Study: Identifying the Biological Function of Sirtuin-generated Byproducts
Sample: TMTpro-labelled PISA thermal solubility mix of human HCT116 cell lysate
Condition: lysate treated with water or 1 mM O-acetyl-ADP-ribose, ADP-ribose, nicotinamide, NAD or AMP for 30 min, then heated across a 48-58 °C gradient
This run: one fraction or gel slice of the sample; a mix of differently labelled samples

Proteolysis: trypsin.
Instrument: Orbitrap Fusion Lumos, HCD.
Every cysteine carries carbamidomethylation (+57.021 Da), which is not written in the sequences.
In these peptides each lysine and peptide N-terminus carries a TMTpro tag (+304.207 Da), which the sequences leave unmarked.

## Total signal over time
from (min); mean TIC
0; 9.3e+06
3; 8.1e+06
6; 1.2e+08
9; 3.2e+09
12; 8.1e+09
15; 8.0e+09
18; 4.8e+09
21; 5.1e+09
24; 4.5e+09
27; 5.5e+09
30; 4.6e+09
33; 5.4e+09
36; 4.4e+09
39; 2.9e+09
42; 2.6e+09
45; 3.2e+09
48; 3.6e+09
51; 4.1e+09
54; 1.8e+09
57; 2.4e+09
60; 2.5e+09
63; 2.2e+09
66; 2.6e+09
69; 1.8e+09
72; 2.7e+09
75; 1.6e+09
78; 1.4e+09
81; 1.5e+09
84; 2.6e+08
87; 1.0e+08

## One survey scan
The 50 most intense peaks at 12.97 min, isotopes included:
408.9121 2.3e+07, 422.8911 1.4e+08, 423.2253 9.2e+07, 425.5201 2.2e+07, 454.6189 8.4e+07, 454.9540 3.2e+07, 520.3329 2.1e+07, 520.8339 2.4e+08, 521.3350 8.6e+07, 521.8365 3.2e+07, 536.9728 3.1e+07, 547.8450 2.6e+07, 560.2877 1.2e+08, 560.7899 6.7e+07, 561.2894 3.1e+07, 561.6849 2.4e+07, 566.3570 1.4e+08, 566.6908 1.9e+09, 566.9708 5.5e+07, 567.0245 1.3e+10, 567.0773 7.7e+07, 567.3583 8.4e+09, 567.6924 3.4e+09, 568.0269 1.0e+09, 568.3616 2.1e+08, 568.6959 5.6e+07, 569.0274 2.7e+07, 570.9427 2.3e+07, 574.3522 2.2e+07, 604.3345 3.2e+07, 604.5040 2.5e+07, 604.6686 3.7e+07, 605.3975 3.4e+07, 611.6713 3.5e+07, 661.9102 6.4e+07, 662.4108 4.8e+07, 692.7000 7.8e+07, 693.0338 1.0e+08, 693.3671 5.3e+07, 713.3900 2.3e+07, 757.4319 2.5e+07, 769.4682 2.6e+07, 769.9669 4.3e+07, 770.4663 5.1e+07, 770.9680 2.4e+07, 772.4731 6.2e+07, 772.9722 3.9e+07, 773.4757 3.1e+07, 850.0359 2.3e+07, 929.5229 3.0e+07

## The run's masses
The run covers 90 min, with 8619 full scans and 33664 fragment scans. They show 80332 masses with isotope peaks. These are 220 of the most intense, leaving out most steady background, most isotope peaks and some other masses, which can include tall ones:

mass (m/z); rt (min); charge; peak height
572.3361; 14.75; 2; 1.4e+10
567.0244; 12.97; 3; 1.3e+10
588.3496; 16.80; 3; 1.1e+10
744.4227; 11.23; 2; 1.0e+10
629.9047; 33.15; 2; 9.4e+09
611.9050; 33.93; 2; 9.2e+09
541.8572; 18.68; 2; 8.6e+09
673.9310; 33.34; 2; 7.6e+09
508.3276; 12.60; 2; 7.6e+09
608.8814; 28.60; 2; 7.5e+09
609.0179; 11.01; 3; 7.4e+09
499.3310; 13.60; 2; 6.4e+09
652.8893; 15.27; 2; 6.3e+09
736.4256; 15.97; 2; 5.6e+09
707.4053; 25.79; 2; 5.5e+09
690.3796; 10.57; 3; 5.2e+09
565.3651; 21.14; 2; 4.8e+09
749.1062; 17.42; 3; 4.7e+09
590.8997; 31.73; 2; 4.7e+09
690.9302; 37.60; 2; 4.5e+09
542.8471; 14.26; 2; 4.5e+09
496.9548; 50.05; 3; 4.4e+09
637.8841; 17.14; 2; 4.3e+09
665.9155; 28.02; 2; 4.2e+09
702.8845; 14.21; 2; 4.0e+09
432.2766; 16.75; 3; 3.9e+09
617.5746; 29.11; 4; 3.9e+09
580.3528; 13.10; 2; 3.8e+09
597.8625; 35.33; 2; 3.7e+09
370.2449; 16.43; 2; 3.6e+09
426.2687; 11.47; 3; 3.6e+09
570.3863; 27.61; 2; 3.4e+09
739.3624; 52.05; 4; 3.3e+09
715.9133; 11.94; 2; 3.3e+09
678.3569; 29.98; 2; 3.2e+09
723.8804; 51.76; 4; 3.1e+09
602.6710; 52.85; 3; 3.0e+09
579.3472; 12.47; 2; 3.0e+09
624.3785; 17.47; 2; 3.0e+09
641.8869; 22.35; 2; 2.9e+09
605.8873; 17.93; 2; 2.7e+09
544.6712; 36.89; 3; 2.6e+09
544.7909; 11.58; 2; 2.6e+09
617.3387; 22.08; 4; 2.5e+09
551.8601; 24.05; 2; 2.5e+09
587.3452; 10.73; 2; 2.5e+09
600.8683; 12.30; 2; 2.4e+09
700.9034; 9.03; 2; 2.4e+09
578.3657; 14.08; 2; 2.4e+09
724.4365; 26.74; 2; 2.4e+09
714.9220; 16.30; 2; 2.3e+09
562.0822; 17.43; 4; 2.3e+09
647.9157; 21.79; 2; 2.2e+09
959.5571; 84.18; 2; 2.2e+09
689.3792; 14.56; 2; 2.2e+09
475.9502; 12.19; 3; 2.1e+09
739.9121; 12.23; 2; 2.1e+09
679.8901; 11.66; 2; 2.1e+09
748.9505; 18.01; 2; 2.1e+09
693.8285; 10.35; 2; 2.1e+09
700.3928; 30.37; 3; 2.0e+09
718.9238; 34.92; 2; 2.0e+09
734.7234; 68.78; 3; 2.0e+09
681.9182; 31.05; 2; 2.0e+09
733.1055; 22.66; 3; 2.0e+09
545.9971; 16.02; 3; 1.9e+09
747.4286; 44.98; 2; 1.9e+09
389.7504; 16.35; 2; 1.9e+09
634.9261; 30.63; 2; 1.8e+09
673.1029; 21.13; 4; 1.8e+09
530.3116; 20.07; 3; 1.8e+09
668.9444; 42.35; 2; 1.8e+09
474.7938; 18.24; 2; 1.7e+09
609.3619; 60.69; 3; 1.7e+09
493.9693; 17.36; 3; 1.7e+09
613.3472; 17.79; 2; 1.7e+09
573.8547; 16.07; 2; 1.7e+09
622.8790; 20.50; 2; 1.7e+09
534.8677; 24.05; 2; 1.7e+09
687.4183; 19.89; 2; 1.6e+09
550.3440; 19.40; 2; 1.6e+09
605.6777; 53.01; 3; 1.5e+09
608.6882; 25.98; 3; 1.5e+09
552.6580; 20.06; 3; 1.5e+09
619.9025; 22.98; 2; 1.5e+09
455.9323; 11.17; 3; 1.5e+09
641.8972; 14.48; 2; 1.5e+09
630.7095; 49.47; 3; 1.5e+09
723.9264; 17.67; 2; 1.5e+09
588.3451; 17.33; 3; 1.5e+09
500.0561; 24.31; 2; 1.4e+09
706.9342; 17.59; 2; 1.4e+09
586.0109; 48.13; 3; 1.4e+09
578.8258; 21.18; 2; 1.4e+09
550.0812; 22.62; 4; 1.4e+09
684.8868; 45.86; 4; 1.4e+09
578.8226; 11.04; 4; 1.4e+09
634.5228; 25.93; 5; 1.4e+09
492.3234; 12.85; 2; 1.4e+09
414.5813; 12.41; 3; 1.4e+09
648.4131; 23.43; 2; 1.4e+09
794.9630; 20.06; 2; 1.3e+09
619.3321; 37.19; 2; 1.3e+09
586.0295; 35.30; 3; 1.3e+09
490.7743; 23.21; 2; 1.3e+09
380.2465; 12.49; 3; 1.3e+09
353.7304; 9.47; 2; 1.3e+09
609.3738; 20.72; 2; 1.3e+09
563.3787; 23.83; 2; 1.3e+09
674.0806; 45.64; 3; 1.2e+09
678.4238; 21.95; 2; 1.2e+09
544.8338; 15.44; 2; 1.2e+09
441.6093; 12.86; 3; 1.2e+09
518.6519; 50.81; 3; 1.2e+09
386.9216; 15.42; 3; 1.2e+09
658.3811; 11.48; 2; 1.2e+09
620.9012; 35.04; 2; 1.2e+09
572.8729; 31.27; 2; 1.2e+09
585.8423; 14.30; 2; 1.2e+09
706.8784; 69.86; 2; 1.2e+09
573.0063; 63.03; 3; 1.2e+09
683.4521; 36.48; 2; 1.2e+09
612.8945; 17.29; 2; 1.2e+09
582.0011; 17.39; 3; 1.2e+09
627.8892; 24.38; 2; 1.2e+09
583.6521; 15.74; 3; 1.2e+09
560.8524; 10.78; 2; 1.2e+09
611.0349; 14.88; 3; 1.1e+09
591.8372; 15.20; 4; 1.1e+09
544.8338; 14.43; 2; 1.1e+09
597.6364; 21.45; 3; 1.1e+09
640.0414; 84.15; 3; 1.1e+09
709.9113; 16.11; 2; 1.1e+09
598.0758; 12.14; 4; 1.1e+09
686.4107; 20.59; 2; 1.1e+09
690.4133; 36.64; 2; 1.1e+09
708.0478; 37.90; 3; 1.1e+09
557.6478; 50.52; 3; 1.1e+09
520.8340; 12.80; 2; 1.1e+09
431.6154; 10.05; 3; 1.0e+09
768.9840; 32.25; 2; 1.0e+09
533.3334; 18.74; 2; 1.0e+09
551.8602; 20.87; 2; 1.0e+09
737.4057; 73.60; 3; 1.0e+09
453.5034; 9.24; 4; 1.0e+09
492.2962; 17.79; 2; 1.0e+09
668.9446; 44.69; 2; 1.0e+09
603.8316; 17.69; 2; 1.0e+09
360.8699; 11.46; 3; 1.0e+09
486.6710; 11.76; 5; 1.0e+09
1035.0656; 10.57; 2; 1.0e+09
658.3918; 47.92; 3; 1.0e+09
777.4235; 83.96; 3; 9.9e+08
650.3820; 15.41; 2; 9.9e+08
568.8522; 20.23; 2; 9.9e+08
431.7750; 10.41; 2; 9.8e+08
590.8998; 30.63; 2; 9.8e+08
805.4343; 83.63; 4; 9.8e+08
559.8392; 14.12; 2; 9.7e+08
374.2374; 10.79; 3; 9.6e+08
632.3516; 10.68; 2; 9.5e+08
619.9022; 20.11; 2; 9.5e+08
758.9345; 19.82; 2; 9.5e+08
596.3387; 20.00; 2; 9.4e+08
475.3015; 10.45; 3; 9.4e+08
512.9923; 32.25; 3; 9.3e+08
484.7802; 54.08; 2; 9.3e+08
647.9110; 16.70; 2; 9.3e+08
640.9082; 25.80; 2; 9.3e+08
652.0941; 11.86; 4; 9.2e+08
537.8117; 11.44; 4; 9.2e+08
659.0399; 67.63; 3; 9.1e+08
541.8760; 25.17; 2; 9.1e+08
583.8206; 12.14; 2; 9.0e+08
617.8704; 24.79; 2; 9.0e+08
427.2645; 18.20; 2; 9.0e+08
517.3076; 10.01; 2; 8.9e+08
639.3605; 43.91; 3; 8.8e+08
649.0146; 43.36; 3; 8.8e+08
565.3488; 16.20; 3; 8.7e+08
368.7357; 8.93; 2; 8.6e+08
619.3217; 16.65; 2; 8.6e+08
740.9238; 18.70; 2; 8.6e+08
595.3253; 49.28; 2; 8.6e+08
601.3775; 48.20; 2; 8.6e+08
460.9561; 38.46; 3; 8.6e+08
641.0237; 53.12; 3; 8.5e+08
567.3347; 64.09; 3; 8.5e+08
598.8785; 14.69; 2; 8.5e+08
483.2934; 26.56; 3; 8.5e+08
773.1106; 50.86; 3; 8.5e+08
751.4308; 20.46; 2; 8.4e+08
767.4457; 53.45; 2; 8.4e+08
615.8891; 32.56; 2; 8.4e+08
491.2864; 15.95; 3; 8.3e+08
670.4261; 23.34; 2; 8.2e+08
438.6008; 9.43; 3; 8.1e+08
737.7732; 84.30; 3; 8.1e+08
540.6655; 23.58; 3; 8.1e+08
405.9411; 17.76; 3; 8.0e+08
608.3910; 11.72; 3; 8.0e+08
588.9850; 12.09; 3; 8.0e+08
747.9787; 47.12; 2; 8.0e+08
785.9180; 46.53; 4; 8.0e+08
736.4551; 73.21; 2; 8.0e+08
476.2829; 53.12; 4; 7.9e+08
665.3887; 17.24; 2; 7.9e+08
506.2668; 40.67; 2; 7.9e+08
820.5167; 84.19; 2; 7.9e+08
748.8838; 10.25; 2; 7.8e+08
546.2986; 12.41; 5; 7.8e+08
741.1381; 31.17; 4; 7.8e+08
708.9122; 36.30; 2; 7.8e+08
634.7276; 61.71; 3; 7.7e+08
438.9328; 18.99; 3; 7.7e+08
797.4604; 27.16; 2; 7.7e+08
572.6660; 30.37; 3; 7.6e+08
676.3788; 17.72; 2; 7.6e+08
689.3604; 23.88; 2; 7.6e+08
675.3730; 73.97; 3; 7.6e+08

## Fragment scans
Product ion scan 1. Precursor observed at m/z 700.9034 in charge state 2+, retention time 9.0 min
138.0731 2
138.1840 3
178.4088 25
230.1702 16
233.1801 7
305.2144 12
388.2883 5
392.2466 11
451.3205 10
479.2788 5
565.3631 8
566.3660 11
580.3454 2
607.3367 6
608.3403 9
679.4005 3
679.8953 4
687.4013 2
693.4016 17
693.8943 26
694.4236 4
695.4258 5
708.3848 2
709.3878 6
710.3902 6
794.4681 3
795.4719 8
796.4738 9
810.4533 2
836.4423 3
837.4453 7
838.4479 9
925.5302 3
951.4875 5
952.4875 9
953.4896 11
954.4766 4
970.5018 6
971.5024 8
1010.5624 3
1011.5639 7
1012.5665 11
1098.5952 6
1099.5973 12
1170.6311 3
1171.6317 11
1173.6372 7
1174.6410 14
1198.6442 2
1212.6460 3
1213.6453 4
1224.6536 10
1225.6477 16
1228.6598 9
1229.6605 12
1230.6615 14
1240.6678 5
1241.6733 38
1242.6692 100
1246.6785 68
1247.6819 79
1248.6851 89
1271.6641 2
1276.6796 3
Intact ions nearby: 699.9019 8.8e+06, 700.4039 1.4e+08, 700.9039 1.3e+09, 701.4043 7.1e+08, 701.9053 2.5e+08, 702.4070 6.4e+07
Fragment annotation:
- 305.2144: whole tag
- 392.2466: b1
- 451.3205: y1
- 565.3631: y2
- 607.3367: b3
- 479.2788: b2
- 794.4681: y4
- 836.4423: b5
- 708.3848: b4
Candidate sequences:
* SSQTQNK (90%)

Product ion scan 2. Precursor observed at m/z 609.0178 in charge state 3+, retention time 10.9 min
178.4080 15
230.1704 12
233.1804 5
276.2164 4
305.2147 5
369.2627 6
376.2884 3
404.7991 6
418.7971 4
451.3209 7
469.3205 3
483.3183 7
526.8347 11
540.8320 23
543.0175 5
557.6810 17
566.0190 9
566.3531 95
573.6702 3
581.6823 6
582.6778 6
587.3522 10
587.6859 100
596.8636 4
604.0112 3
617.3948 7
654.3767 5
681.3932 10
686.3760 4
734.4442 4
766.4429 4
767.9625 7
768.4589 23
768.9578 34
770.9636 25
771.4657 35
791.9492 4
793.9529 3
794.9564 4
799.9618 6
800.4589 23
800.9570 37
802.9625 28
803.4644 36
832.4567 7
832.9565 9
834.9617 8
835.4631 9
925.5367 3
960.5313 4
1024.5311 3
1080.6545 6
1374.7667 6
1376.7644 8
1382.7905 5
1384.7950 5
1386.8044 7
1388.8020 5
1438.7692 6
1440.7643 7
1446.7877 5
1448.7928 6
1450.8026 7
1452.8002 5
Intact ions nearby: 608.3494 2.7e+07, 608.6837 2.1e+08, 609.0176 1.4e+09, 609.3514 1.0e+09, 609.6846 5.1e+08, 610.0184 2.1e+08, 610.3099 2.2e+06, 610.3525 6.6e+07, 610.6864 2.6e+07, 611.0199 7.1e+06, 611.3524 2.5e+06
Fragment annotation:
- 587.6859: p-CH4SO(3+)
- 540.8320: b4(2+)
- 681.3932: y3-CH4SO
- 451.3209: y1
- 483.3183: b3(2+)
- 369.2627: b1(2+)
- 1080.6545: b4
- 305.2147: whole tag
- 418.7971: b2(2+)
- 1024.5311: y6-CH4SO
Candidate sequences:
* KVEDM[Oxidation]M[Oxidation]K (90%)

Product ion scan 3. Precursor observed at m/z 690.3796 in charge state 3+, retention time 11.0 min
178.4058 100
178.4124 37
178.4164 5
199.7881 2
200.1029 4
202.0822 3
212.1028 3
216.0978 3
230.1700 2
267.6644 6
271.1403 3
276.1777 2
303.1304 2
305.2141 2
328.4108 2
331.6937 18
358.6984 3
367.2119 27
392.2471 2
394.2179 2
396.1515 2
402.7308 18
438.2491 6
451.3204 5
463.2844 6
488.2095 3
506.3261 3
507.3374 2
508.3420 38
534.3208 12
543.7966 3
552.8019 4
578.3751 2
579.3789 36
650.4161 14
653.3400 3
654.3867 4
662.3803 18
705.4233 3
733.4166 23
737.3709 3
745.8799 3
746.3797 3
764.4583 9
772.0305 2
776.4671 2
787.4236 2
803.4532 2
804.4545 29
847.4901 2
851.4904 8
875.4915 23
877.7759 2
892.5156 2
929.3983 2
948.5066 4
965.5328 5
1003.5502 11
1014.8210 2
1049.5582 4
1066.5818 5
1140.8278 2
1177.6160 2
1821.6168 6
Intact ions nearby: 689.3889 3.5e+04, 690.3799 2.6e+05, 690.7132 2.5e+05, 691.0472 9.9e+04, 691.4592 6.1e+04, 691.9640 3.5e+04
Fragment annotation:
- 508.3420: y2
- 579.3789: y3
- 804.4545: b6
- 875.4915: b7
- 733.4166: b5
- 662.3803: b4
- 650.4161: y4
- 534.3208: b3
- 1003.5502: b8
- 764.4583: y5
- 851.4904: y6
- 463.2844: b2
- 965.5328: y7
- 451.3204: y1
- 1066.5818: y8
- 200.1029: AQ internal
- 1049.5582: y8-NH3
- 948.5066: y7-NH3
- 202.0822: NS internal
- 271.1403: AAQ internal
- 705.4233: a5
- 216.0978: TN internal
- 506.3261: a3
- 392.2471: b1
- 1177.6160: y9-NH3
- 303.1304: TNS internal
- 305.2141: whole tag
- 787.4236: b6-NH3
Candidate sequences:
* SAAQAAAQTNSNAAGK (99%)

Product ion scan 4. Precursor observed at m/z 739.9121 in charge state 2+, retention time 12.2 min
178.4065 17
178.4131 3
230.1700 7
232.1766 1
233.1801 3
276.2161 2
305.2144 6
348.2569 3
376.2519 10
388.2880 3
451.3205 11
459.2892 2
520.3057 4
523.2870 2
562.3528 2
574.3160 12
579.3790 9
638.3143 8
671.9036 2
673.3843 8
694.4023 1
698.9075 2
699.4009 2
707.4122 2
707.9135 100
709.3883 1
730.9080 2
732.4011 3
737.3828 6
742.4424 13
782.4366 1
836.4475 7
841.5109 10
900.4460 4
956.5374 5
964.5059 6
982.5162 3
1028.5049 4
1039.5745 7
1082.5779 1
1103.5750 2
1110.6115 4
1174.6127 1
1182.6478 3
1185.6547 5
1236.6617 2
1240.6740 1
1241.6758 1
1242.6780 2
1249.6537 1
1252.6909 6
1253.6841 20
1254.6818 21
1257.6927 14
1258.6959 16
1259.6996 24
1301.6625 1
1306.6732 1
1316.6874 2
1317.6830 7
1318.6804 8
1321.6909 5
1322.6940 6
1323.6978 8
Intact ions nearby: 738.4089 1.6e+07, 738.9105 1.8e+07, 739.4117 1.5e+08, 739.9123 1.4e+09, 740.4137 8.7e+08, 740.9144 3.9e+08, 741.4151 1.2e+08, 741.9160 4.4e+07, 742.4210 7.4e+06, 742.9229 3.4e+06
Fragment annotation:
- 707.9135: p-CH4SO(2+)
- 742.4424: y3
- 574.3160: b3-CH4SO
- 451.3205: y1
- 376.2519: b1
- 841.5109: y4
- 579.3790: y2
- 673.3843: b4-CH4SO
- 638.3143: b3
- 1039.5745: y6-CH4SO
- 836.4475: b5-CH4SO
- 964.5059: b6-CH4SO
- 305.2144: whole tag
- 737.3828: b4
- 956.5374: y5
- 900.4460: b5
- 1028.5049: b6
- 348.2569: a1
- 562.3528: y2-NH3
- 1103.5750: y6
- 459.2892: b2-CH4SO
- 730.9080: p-H2O(2+)
- 523.2870: b2
- 709.3883: a4
Candidate sequences:
* AM[Oxidation]DVYQK (99%)

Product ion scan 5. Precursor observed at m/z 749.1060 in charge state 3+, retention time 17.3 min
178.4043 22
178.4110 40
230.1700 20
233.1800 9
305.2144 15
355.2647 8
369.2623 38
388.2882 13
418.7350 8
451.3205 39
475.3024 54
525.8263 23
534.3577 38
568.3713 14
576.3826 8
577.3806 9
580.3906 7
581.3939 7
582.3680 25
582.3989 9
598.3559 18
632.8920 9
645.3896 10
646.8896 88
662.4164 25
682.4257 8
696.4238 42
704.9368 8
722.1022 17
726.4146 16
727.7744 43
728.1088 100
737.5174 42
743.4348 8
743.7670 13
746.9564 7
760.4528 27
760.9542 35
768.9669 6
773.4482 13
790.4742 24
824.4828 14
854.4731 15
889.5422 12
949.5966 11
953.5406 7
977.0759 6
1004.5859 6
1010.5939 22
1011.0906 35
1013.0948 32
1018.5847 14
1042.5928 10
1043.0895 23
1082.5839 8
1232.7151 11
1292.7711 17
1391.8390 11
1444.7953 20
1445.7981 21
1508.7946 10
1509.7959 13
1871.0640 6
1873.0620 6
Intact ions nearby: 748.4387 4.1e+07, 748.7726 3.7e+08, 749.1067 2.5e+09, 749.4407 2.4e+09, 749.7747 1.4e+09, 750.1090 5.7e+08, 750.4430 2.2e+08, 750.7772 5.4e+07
Fragment annotation:
- 728.1088: p-CH4SO(3+) 13C
- 646.8896: b6(2+)
- 475.3024: b3(2+)
- 727.7744: p-CH4SO(3+)
- 737.5174: b1
- 696.4238: b7(2+)
- 451.3205: y1
- 369.2623: b1(2+)
- 534.3577: y2-CH4SO
- 760.9542: b8(2+) 13C
- 760.4528: b8(2+)
- 662.4164: y3-CH4SO
- 582.3680: b5(2+)
- 790.4742: y4-CH4SO
- 525.8263: b4(2+)
- 1445.7981: y10-CH4SO 13C
- 1444.7953: y10-CH4SO
- 598.3559: y2
- 1292.7711: b6
- 726.4146: y3
- 854.4731: y4
- 305.2144: whole tag
- 824.4828: b9(2+)
- 1018.5847: y6-CH4SO
- 743.7670: p-NH3(3+) 13C
- 1509.7959: y10 13C
- 889.5422: y5-CH4SO
- 1232.7151: y8-CH4SO
- 949.5966: b3
- 1391.8390: b7
- 1508.7946: y10
- 1082.5839: y6
- 743.4348: p-NH3(3+)
- 953.5406: y5
Candidate sequences:
* KPDTIEVQQM[Oxidation]K (99%)

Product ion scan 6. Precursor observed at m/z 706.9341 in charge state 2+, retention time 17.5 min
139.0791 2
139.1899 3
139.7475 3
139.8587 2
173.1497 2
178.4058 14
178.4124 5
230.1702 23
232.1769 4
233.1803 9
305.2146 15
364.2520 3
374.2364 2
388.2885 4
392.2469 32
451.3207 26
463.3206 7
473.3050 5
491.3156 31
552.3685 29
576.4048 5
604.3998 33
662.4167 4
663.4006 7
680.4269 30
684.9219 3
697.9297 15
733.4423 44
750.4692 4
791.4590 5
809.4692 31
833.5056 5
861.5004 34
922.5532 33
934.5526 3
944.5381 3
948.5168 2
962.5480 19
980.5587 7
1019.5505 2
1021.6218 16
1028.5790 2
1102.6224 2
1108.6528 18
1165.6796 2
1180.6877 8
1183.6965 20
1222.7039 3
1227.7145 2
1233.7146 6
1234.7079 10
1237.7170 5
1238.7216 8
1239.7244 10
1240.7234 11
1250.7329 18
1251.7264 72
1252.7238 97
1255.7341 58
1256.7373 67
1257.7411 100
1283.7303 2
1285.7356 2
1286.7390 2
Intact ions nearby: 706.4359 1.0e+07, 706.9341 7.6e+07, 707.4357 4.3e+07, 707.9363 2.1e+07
Fragment annotation:
- 733.4423: b4
- 861.5004: b5
- 922.5532: y5
- 604.3998: b3
- 392.2469: b1
- 491.3156: b2
- 809.4692: y4
- 680.4269: y3
- 552.3685: y2
- 451.3207: y1
- 962.5480: b6
- 1021.6218: y6
- 305.2146: whole tag
- 697.9297: p-H2O(2+)
- 463.3206: a2
- 663.4006: y3-NH3
- 473.3050: b2-H2O
- 791.4590: y4-H2O
- 833.5056: a5
- 576.4048: a3
- 662.4167: y3-H2O
- 364.2520: a1
- 944.5381: b6-H2O
- 934.5526: a6
Candidate sequences:
* SVLEQTK (99%)

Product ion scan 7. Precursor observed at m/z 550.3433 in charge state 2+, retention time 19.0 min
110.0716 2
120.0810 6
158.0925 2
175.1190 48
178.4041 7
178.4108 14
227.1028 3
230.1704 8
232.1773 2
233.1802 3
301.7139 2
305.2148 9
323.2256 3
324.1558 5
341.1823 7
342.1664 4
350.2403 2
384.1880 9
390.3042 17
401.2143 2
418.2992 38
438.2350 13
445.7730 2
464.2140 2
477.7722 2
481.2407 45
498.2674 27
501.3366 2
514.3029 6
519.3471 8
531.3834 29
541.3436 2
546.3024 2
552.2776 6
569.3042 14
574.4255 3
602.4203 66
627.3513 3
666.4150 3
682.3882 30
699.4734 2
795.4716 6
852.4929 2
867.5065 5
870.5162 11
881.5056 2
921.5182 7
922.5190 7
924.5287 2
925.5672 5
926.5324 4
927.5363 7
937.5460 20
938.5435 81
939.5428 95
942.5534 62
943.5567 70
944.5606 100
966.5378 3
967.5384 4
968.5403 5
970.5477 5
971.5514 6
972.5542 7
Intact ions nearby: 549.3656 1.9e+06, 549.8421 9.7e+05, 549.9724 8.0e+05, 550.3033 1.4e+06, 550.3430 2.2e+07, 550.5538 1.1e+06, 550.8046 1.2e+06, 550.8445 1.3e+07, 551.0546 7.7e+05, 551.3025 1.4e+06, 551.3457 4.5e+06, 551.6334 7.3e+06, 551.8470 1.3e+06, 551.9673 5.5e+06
Fragment annotation:
- 602.4203: b3
- 175.1190: y1
- 481.2407: y4-NH3
- 418.2992: b1
- 682.3882: y6
- 531.3834: b2
- 498.2674: y4
- 390.3042: a1
- 569.3042: y5
- 305.2148: whole tag
- 384.1880: y3-NH3
- 552.2776: y5-NH3
- 324.1558: PPE internal
- 925.5672: b6
- 574.4255: a3
- 158.0925: y1-NH3
- 699.4734: b4
- 401.2143: y3
- 541.3436: p-H2O(2+)
Candidate sequences:
* IIAPPER (95%)

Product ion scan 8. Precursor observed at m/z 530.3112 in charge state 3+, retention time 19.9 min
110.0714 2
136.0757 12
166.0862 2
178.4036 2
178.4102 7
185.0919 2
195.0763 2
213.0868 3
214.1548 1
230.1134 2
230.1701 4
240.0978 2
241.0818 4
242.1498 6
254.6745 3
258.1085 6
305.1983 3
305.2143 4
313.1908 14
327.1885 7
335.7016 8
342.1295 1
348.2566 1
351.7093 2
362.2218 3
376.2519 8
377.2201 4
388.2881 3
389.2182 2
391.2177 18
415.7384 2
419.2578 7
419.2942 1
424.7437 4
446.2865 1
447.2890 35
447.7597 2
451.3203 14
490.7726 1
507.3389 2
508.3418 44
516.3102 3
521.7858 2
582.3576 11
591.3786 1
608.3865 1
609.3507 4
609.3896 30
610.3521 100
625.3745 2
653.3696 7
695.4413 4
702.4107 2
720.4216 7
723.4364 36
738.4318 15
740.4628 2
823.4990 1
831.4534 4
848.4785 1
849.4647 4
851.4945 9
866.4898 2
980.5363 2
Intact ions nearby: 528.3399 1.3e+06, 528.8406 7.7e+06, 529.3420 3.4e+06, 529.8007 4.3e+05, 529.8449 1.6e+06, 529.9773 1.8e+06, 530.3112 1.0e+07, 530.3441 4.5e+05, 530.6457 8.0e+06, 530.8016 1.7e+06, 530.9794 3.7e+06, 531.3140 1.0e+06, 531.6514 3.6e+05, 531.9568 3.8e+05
Fragment annotation:
- 610.3521: b3
- 508.3418: y2
- 723.4364: b4
- 447.2890: b2
- 609.3896: y3
- 738.4318: y4
- 451.3203: y1
- 136.0757: imm. Y
- 582.3576: a3
- 851.4945: b5
- 376.2519: b1
- 720.4216: y4-H2O
- 258.1085: QE internal
- 242.1498: LQ internal
- 849.4647: y5-NH3
- 424.7437: y5-H2O(2+)
- 305.2143: whole tag
- 695.4413: a4
- 305.1983: y3(2+)
- 254.6745: y2(2+)
- 866.4898: y5
- 230.1134: QE-CO internal
- 240.0978: QE-H2O internal
- 980.5363: b6
- 419.2942: a2
- 591.3786: y3-H2O
- 214.1548: LQ-CO internal
- 823.4990: a5
- 848.4785: y5-H2O
- 348.2566: a1
Candidate sequences:
* AAYLQETGK (99%)

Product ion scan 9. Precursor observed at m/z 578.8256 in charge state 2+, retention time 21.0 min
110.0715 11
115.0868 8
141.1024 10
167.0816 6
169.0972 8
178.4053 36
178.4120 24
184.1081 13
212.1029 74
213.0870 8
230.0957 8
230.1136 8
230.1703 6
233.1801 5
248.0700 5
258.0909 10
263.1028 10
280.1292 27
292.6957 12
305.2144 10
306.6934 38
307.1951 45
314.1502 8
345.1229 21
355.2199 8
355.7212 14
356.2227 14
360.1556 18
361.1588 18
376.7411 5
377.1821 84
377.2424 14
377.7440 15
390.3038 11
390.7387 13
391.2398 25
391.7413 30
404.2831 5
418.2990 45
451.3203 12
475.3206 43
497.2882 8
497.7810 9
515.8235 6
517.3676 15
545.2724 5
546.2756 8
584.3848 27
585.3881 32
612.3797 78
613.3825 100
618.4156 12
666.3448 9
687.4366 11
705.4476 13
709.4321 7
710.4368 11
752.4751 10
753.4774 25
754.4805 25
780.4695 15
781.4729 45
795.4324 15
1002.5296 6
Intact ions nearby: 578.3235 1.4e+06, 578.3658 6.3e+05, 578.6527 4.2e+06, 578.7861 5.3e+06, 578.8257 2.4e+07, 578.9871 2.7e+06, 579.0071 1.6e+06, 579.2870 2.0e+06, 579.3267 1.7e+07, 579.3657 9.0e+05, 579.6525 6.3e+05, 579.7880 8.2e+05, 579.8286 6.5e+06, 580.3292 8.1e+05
Fragment annotation:
- 377.1821: y3
- 612.3797: b3
- 418.2990: b1
- 475.3206: b2
- 280.1292: y2
- 584.3848: a3
- 360.1556: y3-NH3
- 780.4695: b5
- 390.7387: b5(2+)
- 110.0715: imm. H
- 390.3038: a1
- 263.1028: y2-NH3
- 305.2144: whole tag
- 752.4751: a5
- 355.2199: b4(2+)
- 709.4321: b4
- 545.2724: y5
Candidate sequences:
* IGHPAPNF (98%)

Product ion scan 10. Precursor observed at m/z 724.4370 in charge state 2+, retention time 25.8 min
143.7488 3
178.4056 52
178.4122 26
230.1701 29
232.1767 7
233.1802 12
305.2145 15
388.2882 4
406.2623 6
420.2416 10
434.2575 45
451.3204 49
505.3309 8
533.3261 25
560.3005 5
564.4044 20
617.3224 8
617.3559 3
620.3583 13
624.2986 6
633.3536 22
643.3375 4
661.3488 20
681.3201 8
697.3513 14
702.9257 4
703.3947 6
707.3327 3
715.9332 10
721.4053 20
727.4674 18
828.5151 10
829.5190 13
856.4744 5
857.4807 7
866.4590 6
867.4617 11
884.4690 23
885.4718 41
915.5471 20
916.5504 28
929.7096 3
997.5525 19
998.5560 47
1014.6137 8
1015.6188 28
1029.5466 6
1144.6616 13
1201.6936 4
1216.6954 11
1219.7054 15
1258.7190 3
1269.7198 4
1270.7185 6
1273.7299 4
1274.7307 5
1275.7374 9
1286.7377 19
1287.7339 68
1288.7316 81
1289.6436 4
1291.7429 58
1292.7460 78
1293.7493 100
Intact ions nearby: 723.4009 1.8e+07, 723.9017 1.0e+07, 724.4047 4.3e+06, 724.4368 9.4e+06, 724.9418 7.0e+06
Fragment annotation:
- 451.3204: y1
- 434.2575: b1
- 533.3261: b2
- 884.4690: b5
- 915.5471: y5
- 564.4044: y2
- 721.4053: b4
- 997.5525: b6
- 727.4674: y3
- 305.2145: whole tag
- 620.3583: b3
- 828.5151: y4
- 505.3309: a2
- 1014.6137: y6
- 703.3947: b4-H2O
- 406.2623: a1
- 866.4590: b5-H2O
- 856.4744: a5
Candidate sequences:
* EVSTYIK (99%)

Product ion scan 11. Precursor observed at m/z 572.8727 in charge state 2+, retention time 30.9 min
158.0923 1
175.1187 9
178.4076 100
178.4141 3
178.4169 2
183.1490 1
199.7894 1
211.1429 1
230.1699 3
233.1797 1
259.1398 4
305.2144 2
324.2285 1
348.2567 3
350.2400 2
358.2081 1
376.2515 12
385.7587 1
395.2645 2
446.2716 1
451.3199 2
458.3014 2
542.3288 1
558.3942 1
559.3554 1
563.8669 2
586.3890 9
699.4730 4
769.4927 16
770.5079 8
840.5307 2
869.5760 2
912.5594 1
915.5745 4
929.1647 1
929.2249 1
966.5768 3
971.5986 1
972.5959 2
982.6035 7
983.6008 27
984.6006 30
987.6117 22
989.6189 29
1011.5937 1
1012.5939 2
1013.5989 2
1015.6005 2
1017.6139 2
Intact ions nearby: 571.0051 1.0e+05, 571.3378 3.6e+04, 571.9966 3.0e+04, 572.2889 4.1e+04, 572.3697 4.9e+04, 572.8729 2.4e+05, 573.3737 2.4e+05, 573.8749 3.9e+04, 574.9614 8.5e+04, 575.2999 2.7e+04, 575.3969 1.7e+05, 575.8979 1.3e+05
Fragment annotation:
- 769.4927: y7
- 376.2515: b1
- 175.1187: y1
- 586.3890: b3
- 770.5079: b5
- 259.1398: y2-NH3
- 699.4730: b4
- 348.2567: a1
- 563.8669: p-H2O(2+)
- 305.2144: whole tag
- 395.2645: PIIA internal
- 869.5760: b6
- 559.3554: y5
- 324.2285: PII internal
- 158.0923: y1-NH3
- 558.3942: a3
- 542.3288: y5-NH3
- 446.2716: y4
- 358.2081: y3-NH3
Candidate sequences:
* APIIAVTR (99%)

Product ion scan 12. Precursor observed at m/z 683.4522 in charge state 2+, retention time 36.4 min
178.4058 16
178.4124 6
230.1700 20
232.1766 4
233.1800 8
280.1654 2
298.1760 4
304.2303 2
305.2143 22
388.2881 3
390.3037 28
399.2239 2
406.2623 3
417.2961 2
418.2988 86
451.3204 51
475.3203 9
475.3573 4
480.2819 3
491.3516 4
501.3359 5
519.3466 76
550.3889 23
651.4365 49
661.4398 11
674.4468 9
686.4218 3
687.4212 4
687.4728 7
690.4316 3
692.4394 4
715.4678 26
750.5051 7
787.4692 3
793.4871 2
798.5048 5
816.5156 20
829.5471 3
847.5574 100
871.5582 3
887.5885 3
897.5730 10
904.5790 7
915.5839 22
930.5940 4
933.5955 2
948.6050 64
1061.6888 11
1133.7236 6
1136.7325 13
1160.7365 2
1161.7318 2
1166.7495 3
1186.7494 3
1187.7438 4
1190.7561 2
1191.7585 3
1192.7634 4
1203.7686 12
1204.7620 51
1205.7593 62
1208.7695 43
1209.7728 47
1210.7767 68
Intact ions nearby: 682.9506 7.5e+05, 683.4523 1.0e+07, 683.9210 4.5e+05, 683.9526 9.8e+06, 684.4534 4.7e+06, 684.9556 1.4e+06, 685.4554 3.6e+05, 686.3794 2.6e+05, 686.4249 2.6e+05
Fragment annotation:
- 847.5574: y5
- 418.2988: b1
- 519.3466: b2
- 948.6050: y6
- 451.3204: y1
- 651.4365: y3
- 390.3037: a1
- 715.4678: b4
- 550.3889: y2
- 305.2143: whole tag
- 915.5839: b6
- 816.5156: b5
- 897.5730: b6-H2O
- 674.4468: p-H2O(2+)
- 687.4728: a4
- 750.5051: y4
- 501.3359: b2-H2O
- 798.5048: b5-H2O
- 491.3516: a2
- 930.5940: y6-H2O
- 298.1760: TPV internal
- 829.5471: y5-H2O
- 887.5885: a6
- 280.1654: TPV-H2O internal
- 399.2239: TPVT internal
Candidate sequences:
* ITPVTVK (99%)

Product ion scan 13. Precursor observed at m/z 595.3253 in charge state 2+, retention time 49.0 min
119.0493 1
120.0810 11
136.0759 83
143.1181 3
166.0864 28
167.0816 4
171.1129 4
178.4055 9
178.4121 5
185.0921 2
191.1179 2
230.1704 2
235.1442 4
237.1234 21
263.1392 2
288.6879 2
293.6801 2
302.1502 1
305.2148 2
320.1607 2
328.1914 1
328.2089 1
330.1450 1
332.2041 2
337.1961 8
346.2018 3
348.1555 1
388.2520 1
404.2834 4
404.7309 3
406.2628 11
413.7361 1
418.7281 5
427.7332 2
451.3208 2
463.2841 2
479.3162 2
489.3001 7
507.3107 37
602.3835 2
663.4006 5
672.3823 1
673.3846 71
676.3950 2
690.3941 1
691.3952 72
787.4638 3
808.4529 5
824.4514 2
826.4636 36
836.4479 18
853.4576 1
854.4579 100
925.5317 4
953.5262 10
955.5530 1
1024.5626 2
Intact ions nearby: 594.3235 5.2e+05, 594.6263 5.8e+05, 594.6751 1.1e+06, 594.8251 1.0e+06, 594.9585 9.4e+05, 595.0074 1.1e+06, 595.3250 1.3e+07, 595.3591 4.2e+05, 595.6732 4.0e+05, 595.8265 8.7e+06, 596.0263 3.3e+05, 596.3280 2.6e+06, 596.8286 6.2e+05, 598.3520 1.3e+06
Fragment annotation:
- 854.4579: b5
- 136.0759: imm. Y
- 691.3952: b4
- 673.3846: b4-H2O
- 507.3107: b2
- 826.4636: a5
- 166.0864: y1
- 237.1234: y2
- 836.4479: b5-H2O
- 120.0810: imm. F
- 406.2628: b1
- 953.5262: b6
- 489.3001: b2-H2O
- 663.4006: a4
- 167.0816: PS-H2O internal
- 925.5317: a6
- 235.1442: YV-CO internal
- 171.1129: VA internal
- 143.1181: VA-CO internal
- 263.1392: YV internal
- 305.2148: whole tag
- 479.3162: a2
- 1024.5626: b7
- 185.0921: PS internal
- 330.1450: PSY-H2O internal
- 348.1555: PSY internal
Candidate sequences:
* TTPSYVAF (99%)

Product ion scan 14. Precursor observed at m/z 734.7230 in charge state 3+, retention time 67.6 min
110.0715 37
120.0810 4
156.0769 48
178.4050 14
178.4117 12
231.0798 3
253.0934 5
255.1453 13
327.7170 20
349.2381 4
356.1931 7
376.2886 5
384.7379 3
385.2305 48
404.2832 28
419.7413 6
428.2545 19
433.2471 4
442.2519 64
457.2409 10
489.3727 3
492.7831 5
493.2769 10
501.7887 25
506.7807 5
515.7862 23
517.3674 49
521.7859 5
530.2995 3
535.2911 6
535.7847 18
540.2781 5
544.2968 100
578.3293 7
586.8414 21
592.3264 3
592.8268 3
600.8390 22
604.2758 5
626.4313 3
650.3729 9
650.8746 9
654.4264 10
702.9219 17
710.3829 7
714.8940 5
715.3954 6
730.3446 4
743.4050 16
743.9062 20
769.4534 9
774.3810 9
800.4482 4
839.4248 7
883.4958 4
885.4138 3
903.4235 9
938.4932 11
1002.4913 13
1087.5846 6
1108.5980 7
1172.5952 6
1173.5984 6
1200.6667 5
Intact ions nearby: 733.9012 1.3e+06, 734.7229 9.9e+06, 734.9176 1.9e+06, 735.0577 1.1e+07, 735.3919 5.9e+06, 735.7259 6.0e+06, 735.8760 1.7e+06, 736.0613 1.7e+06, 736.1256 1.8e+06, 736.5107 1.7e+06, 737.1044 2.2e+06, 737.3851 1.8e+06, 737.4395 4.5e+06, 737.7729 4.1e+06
Fragment annotation:
- 544.2968: b7(2+)
- 442.2519: b5(2+)
- 517.3674: b2
- 385.2305: b4(2+)
- 156.0769: y1
- 110.0715: imm. H
- 404.2832: b1
- 515.7862: b6(2+)
- 600.8390: b8(2+)
- 743.9062: b11(2+) 13C
- 327.7170: b3(2+)
- 535.7847: b7-NH3(2+)
- 743.4050: b11(2+)
- 255.1453: y2
- 1002.4913: y9
- 938.4932: y9-CH4SO
- 654.4264: b3
- 457.2409: y4
- 774.3810: y7
- 903.4235: y8
- 650.8746: b9(2+) 13C
- 650.3729: b9(2+)
- 769.4534: b4
- 356.1931: y3
- 710.3829: y7-CH4SO
- 1108.5980: y11-CH4SO
- 839.4248: y8-CH4SO
- 1173.5984: y11 13C
- 715.3954: b10(2+) 13C
- 1087.5846: b7
- 535.2911: b7-H2O(2+)
- 1172.5952: y11
- 253.0934: HD internal
- 1200.6667: b8
- 604.2758: y5
- 376.2886: a1
- 540.2781: y5-CH4SO
- 506.7807: b6-H2O(2+)
- 714.8940: b10(2+)
- 120.0810: imm. F
- 883.4958: b5
- 433.2471: b5-H2O(2+)
- 592.8268: b8-NH3(2+) 13C
- 885.4138: y8-H2O
- 592.3264: b8-NH3(2+)
- 626.4313: a3
- 489.3727: a2
Candidate sequences:
* VIHDNFGIVEGLM[Oxidation]TTVH (99%)

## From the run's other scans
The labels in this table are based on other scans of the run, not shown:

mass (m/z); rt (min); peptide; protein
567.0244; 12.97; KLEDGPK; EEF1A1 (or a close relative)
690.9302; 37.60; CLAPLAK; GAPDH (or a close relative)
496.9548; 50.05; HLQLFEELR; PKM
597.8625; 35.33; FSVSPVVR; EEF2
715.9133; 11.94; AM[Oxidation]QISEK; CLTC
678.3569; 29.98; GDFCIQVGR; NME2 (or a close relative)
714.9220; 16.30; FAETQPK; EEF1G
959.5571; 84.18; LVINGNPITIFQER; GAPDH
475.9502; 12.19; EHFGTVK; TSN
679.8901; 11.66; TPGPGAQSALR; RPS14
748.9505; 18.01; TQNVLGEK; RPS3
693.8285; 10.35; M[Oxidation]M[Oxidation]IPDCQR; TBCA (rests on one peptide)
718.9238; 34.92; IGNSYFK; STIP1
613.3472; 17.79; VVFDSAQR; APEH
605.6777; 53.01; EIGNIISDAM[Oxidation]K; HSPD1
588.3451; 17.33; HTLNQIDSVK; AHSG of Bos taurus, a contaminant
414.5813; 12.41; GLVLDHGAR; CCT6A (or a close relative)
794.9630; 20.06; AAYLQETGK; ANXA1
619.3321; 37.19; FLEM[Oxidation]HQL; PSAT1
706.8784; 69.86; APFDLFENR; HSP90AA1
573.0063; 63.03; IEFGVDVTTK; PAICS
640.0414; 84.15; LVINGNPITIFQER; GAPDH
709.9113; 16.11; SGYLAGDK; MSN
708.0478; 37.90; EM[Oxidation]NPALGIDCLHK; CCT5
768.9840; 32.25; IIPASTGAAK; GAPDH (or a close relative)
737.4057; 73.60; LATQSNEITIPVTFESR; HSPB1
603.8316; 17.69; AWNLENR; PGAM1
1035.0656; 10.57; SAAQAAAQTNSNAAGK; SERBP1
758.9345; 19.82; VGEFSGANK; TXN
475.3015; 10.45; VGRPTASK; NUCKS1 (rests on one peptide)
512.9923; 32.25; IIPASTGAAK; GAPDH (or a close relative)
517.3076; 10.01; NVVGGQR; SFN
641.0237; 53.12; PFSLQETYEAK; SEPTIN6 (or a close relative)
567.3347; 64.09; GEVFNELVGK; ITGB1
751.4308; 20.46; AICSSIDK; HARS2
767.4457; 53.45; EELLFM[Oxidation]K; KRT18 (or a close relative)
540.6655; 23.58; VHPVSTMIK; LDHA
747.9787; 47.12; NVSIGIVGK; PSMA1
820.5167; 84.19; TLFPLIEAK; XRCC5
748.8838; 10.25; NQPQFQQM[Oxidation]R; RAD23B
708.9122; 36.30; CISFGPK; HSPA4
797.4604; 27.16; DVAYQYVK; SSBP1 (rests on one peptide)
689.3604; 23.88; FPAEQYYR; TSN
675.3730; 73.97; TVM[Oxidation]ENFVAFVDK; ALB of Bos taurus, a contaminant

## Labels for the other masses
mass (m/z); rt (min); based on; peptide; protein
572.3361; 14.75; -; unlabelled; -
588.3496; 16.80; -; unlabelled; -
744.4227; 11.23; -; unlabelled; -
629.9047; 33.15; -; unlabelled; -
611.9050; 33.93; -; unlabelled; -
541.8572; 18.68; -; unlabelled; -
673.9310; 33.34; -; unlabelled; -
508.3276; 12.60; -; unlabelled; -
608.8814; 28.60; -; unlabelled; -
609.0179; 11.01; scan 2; KVEDM[Oxidation]M[Oxidation]K; EEF2
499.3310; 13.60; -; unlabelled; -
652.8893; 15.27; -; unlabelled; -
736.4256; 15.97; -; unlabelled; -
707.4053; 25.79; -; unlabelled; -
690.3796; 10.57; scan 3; SAAQAAAQTNSNAAGK; SERBP1
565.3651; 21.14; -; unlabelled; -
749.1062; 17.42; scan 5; KPDTIEVQQM[Oxidation]K; EZR (or a close relative)
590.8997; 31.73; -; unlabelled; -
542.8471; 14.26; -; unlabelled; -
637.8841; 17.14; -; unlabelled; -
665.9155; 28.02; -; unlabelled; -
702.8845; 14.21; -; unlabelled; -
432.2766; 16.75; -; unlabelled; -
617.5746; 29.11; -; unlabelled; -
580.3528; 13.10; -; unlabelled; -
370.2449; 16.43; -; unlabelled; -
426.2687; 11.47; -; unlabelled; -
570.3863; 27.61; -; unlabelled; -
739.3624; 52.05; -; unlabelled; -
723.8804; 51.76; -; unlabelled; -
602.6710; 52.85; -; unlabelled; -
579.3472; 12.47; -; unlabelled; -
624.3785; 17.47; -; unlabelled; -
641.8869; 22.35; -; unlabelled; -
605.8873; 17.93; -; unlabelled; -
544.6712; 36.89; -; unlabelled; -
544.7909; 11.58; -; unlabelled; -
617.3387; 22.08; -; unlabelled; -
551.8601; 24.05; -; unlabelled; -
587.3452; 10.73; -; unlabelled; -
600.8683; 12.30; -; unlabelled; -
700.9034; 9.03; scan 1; SSQTQNK; SET (or a close relative)
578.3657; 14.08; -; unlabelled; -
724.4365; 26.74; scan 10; EVSTYIK; EEF1A1 (or a close relative)
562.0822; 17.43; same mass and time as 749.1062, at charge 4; KPDTIEVQQM[Oxidation]K; EZR (or a close relative)
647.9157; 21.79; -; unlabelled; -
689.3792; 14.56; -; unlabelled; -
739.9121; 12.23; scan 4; AM[Oxidation]DVYQK; STIP1
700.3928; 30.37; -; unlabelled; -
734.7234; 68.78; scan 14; VIHDNFGIVEGLM[Oxidation]TTVH; GAPDH
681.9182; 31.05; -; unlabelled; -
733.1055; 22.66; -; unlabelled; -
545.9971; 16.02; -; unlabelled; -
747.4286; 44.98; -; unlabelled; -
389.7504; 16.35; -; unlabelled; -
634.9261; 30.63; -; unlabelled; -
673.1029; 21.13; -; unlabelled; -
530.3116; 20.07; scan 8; AAYLQETGK; ANXA1
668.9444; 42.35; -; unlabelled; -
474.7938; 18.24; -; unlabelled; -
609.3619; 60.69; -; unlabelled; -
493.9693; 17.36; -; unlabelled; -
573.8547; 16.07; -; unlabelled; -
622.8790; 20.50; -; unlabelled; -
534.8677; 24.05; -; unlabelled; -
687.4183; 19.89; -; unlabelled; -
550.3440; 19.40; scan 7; IIAPPER; ACTG1 (or a close relative)
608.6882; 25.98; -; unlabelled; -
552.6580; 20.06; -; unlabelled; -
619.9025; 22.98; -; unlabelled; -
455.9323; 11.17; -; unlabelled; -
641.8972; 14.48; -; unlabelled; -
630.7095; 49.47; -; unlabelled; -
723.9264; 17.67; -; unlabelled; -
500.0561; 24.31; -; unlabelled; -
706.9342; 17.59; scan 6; SVLEQTK; HSPA4
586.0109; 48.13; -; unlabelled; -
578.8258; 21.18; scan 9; IGHPAPNF; PRDX1
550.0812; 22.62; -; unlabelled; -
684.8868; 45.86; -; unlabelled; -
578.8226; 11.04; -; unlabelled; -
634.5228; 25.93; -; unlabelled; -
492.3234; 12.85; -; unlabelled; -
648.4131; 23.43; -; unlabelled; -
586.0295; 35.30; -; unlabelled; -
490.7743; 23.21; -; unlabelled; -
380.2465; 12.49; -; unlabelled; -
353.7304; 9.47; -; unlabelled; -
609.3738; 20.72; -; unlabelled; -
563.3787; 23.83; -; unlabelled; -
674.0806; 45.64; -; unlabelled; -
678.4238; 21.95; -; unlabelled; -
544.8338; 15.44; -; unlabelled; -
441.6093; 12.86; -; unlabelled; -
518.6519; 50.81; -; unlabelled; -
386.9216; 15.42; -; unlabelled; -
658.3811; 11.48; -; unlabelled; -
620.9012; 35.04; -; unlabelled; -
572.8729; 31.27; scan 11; APIIAVTR; PKM
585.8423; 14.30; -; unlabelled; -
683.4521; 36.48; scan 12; ITPVTVK; NOLC1
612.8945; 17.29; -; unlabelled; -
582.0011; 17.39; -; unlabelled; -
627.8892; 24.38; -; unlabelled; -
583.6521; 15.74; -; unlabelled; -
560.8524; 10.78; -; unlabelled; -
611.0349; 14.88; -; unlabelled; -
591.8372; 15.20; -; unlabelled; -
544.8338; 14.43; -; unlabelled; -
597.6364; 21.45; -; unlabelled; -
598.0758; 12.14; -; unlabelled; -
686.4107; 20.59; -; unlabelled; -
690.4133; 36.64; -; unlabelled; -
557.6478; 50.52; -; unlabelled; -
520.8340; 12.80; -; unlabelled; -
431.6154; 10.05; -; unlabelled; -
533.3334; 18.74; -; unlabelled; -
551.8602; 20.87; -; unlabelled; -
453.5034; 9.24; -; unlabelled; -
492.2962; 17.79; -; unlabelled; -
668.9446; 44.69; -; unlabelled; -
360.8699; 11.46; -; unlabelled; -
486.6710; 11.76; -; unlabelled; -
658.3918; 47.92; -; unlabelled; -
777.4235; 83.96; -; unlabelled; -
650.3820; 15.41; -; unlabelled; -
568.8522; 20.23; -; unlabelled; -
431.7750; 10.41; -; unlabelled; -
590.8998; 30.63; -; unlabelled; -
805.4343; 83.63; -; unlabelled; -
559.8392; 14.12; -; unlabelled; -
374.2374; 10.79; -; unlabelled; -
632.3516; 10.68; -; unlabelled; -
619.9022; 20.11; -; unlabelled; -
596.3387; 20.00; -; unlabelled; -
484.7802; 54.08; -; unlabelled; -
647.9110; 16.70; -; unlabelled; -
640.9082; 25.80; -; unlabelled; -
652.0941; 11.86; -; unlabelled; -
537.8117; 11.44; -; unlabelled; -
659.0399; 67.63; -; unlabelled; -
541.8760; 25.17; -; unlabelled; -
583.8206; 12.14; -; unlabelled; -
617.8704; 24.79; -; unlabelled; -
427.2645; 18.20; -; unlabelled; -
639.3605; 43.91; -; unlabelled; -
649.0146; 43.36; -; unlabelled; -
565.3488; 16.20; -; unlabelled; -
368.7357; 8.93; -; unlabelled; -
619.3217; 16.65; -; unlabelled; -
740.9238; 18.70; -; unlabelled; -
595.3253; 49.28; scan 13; TTPSYVAF; HSPA8 (or a close relative)
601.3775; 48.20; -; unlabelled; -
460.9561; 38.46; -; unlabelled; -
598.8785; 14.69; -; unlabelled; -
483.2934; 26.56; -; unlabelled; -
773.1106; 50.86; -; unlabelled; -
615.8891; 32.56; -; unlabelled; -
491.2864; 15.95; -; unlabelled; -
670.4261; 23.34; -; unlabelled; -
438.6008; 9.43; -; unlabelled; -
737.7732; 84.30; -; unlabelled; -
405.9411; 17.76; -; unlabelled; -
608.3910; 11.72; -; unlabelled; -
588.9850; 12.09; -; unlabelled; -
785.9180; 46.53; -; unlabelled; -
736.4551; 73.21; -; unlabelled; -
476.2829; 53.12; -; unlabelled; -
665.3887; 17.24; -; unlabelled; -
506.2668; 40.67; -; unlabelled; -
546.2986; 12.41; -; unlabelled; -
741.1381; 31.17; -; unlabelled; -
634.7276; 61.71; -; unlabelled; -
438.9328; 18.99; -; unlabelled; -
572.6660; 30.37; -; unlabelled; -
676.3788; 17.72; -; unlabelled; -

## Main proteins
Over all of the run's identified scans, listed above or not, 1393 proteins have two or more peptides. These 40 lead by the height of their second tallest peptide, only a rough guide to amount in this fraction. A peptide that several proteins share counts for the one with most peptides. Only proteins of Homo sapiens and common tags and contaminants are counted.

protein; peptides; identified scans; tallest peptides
Elongation factor 2 (EEF2, P13639); 26; 55; 7.4e+09 3.7e+09 3.9e+08
Elongation factor 1-alpha 1 (EEF1A1, P68104) (or a close relative); 18; 39; 1.3e+10 2.4e+09 1.5e+09
Isoform 3 of Nucleoside diphosphate kinase B (NME2, P22392-2) (or a close relative); 11; 28; 3.2e+09 2.4e+09 1.8e+08
Glyceraldehyde-3-phosphate dehydrogenase (GAPDH, P04406); 18; 45; 4.5e+09 2.2e+09 2.0e+09
Small ribosomal subunit protein uS3 (RPS3, P23396); 6; 8; 2.5e+09 2.1e+09 6.8e+07
Stress-induced-phosphoprotein 1 (STIP1, P31948); 9; 16; 2.1e+09 2.0e+09 2.5e+08
Pyruvate kinase PKM (PKM, P14618); 21; 52; 4.4e+09 1.2e+09 7.6e+08
Phosphoglycerate mutase 1 (PGAM1, P18669); 6; 8; 1.4e+09 1.0e+09 1.9e+08
Actin, cytoplasmic 2 (ACTG1, P63261) (or a close relative); 23; 34; 1.6e+09 9.4e+08 6.7e+08
Heat shock 70 kDa protein 4 (HSPA4, P34932); 5; 6; 1.4e+09 7.8e+08 6.0e+06
Albumin (ALB, P02769, Bos taurus), a common contaminant; 23; 51; 1.5e+09 7.6e+08 1.8e+08
Translin (TSN, Q15631); 4; 4; 2.1e+09 7.6e+08 1.1e+08
Triosephosphate isomerase (TPI1, P60174); 5; 17; 6.8e+08 6.6e+08 2.3e+08
Annexin A1 (ANXA1, P04083); 10; 16; 1.8e+09 5.7e+08 5.1e+08
Peroxiredoxin-1 (PRDX1, Q06830); 12; 13; 1.4e+09 5.4e+08 2.3e+07
Glycogen phosphorylase, liver form (PYGL, P06737); 8; 9; 5.9e+08 5.4e+08 8.6e+06
Peroxiredoxin-5, mitochondrial (PRDX5, P30044); 4; 6; 7.0e+08 5.0e+08 1.4e+08
Far upstream element-binding protein 2 (KHSRP, Q92945); 5; 20; 4.6e+08 4.3e+08 9.4e+07
Heat shock protein 105 kDa (HSPH1, Q92598); 9; 18; 5.2e+08 4.0e+08 2.7e+08
Phosphoglycerate kinase 1 (PGK1, P00558); 7; 26; 4.4e+08 3.9e+08 3.7e+08
X-ray repair cross-complementing protein 5 (XRCC5, P13010); 9; 11; 7.9e+08 3.6e+08 1.3e+08
S-adenosylmethionine synthase isoform type-2 (MAT2A, P31153); 5; 8; 6.2e+08 3.6e+08 2.4e+08
Heat shock cognate 71 kDa protein (HSPA8, P11142); 26; 47; 8.6e+08 3.4e+08 1.7e+08
L-lactate dehydrogenase A chain (LDHA, P00338); 16; 22; 8.1e+08 3.4e+08 3.2e+07
Nucleolar and coiled-body phosphoprotein 1 (NOLC1, Q14978); 4; 7; 1.2e+09 3.1e+08 7.4e+06
Vinculin (VCL, P18206); 14; 18; 1.1e+09 2.9e+08 2.8e+08
Transketolase (TKT, P29401); 24; 43; 7.6e+08 2.7e+08 2.3e+08
Heat shock protein HSP 90-alpha (HSP90AA1, P07900); 14; 23; 1.2e+09 2.6e+08 2.5e+08
Neutral alpha-glucosidase AB (GANAB, Q14697); 7; 16; 3.1e+08 2.6e+08 2.8e+07
F-box-like/WD repeat-containing protein TBL1XR1 (TBL1XR1, Q9BZK7) (or a close relative); 4; 7; 6.5e+08 2.5e+08 7.7e+06
T-complex protein 1 subunit theta (CCT8, P50990); 16; 19; 4.6e+08 2.4e+08 1.7e+08
Heat shock 70 kDa protein 1A (HSPA1A, P0DMV8); 12; 16; 4.4e+08 2.4e+08 6.5e+07
A-kinase anchor protein 12 (AKAP12, Q02952); 9; 15; 5.9e+08 2.2e+08 1.1e+07
Zyxin (ZYX, Q15942); 4; 7; 4.6e+08 2.2e+08 1.3e+08
Serine-threonine kinase receptor-associated protein (STRAP, Q9Y3F4); 3; 7; 2.3e+08 2.2e+08 4.6e+06
Glucosidase 2 subunit beta (PRKCSH, P14314); 2; 8; 3.7e+08 2.1e+08
LIM and senescent cell antigen-like-containing domain protein 1 (LIMS1, P48059); 4; 5; 4.0e+08 2.1e+08 6.2e+06
Eukaryotic peptide chain release factor GTP-binding subunit ERF3A (GSPT1, P15170); 5; 6; 3.3e+08 2.0e+08 1.6e+07
Keratin, type I cytoskeletal 18 (KRT18, P05783); 17; 27; 8.4e+08 1.9e+08 8.5e+07
Transitional endoplasmic reticulum ATPase (VCP, P55072); 11; 25; 3.5e+08 1.8e+08 6.9e+07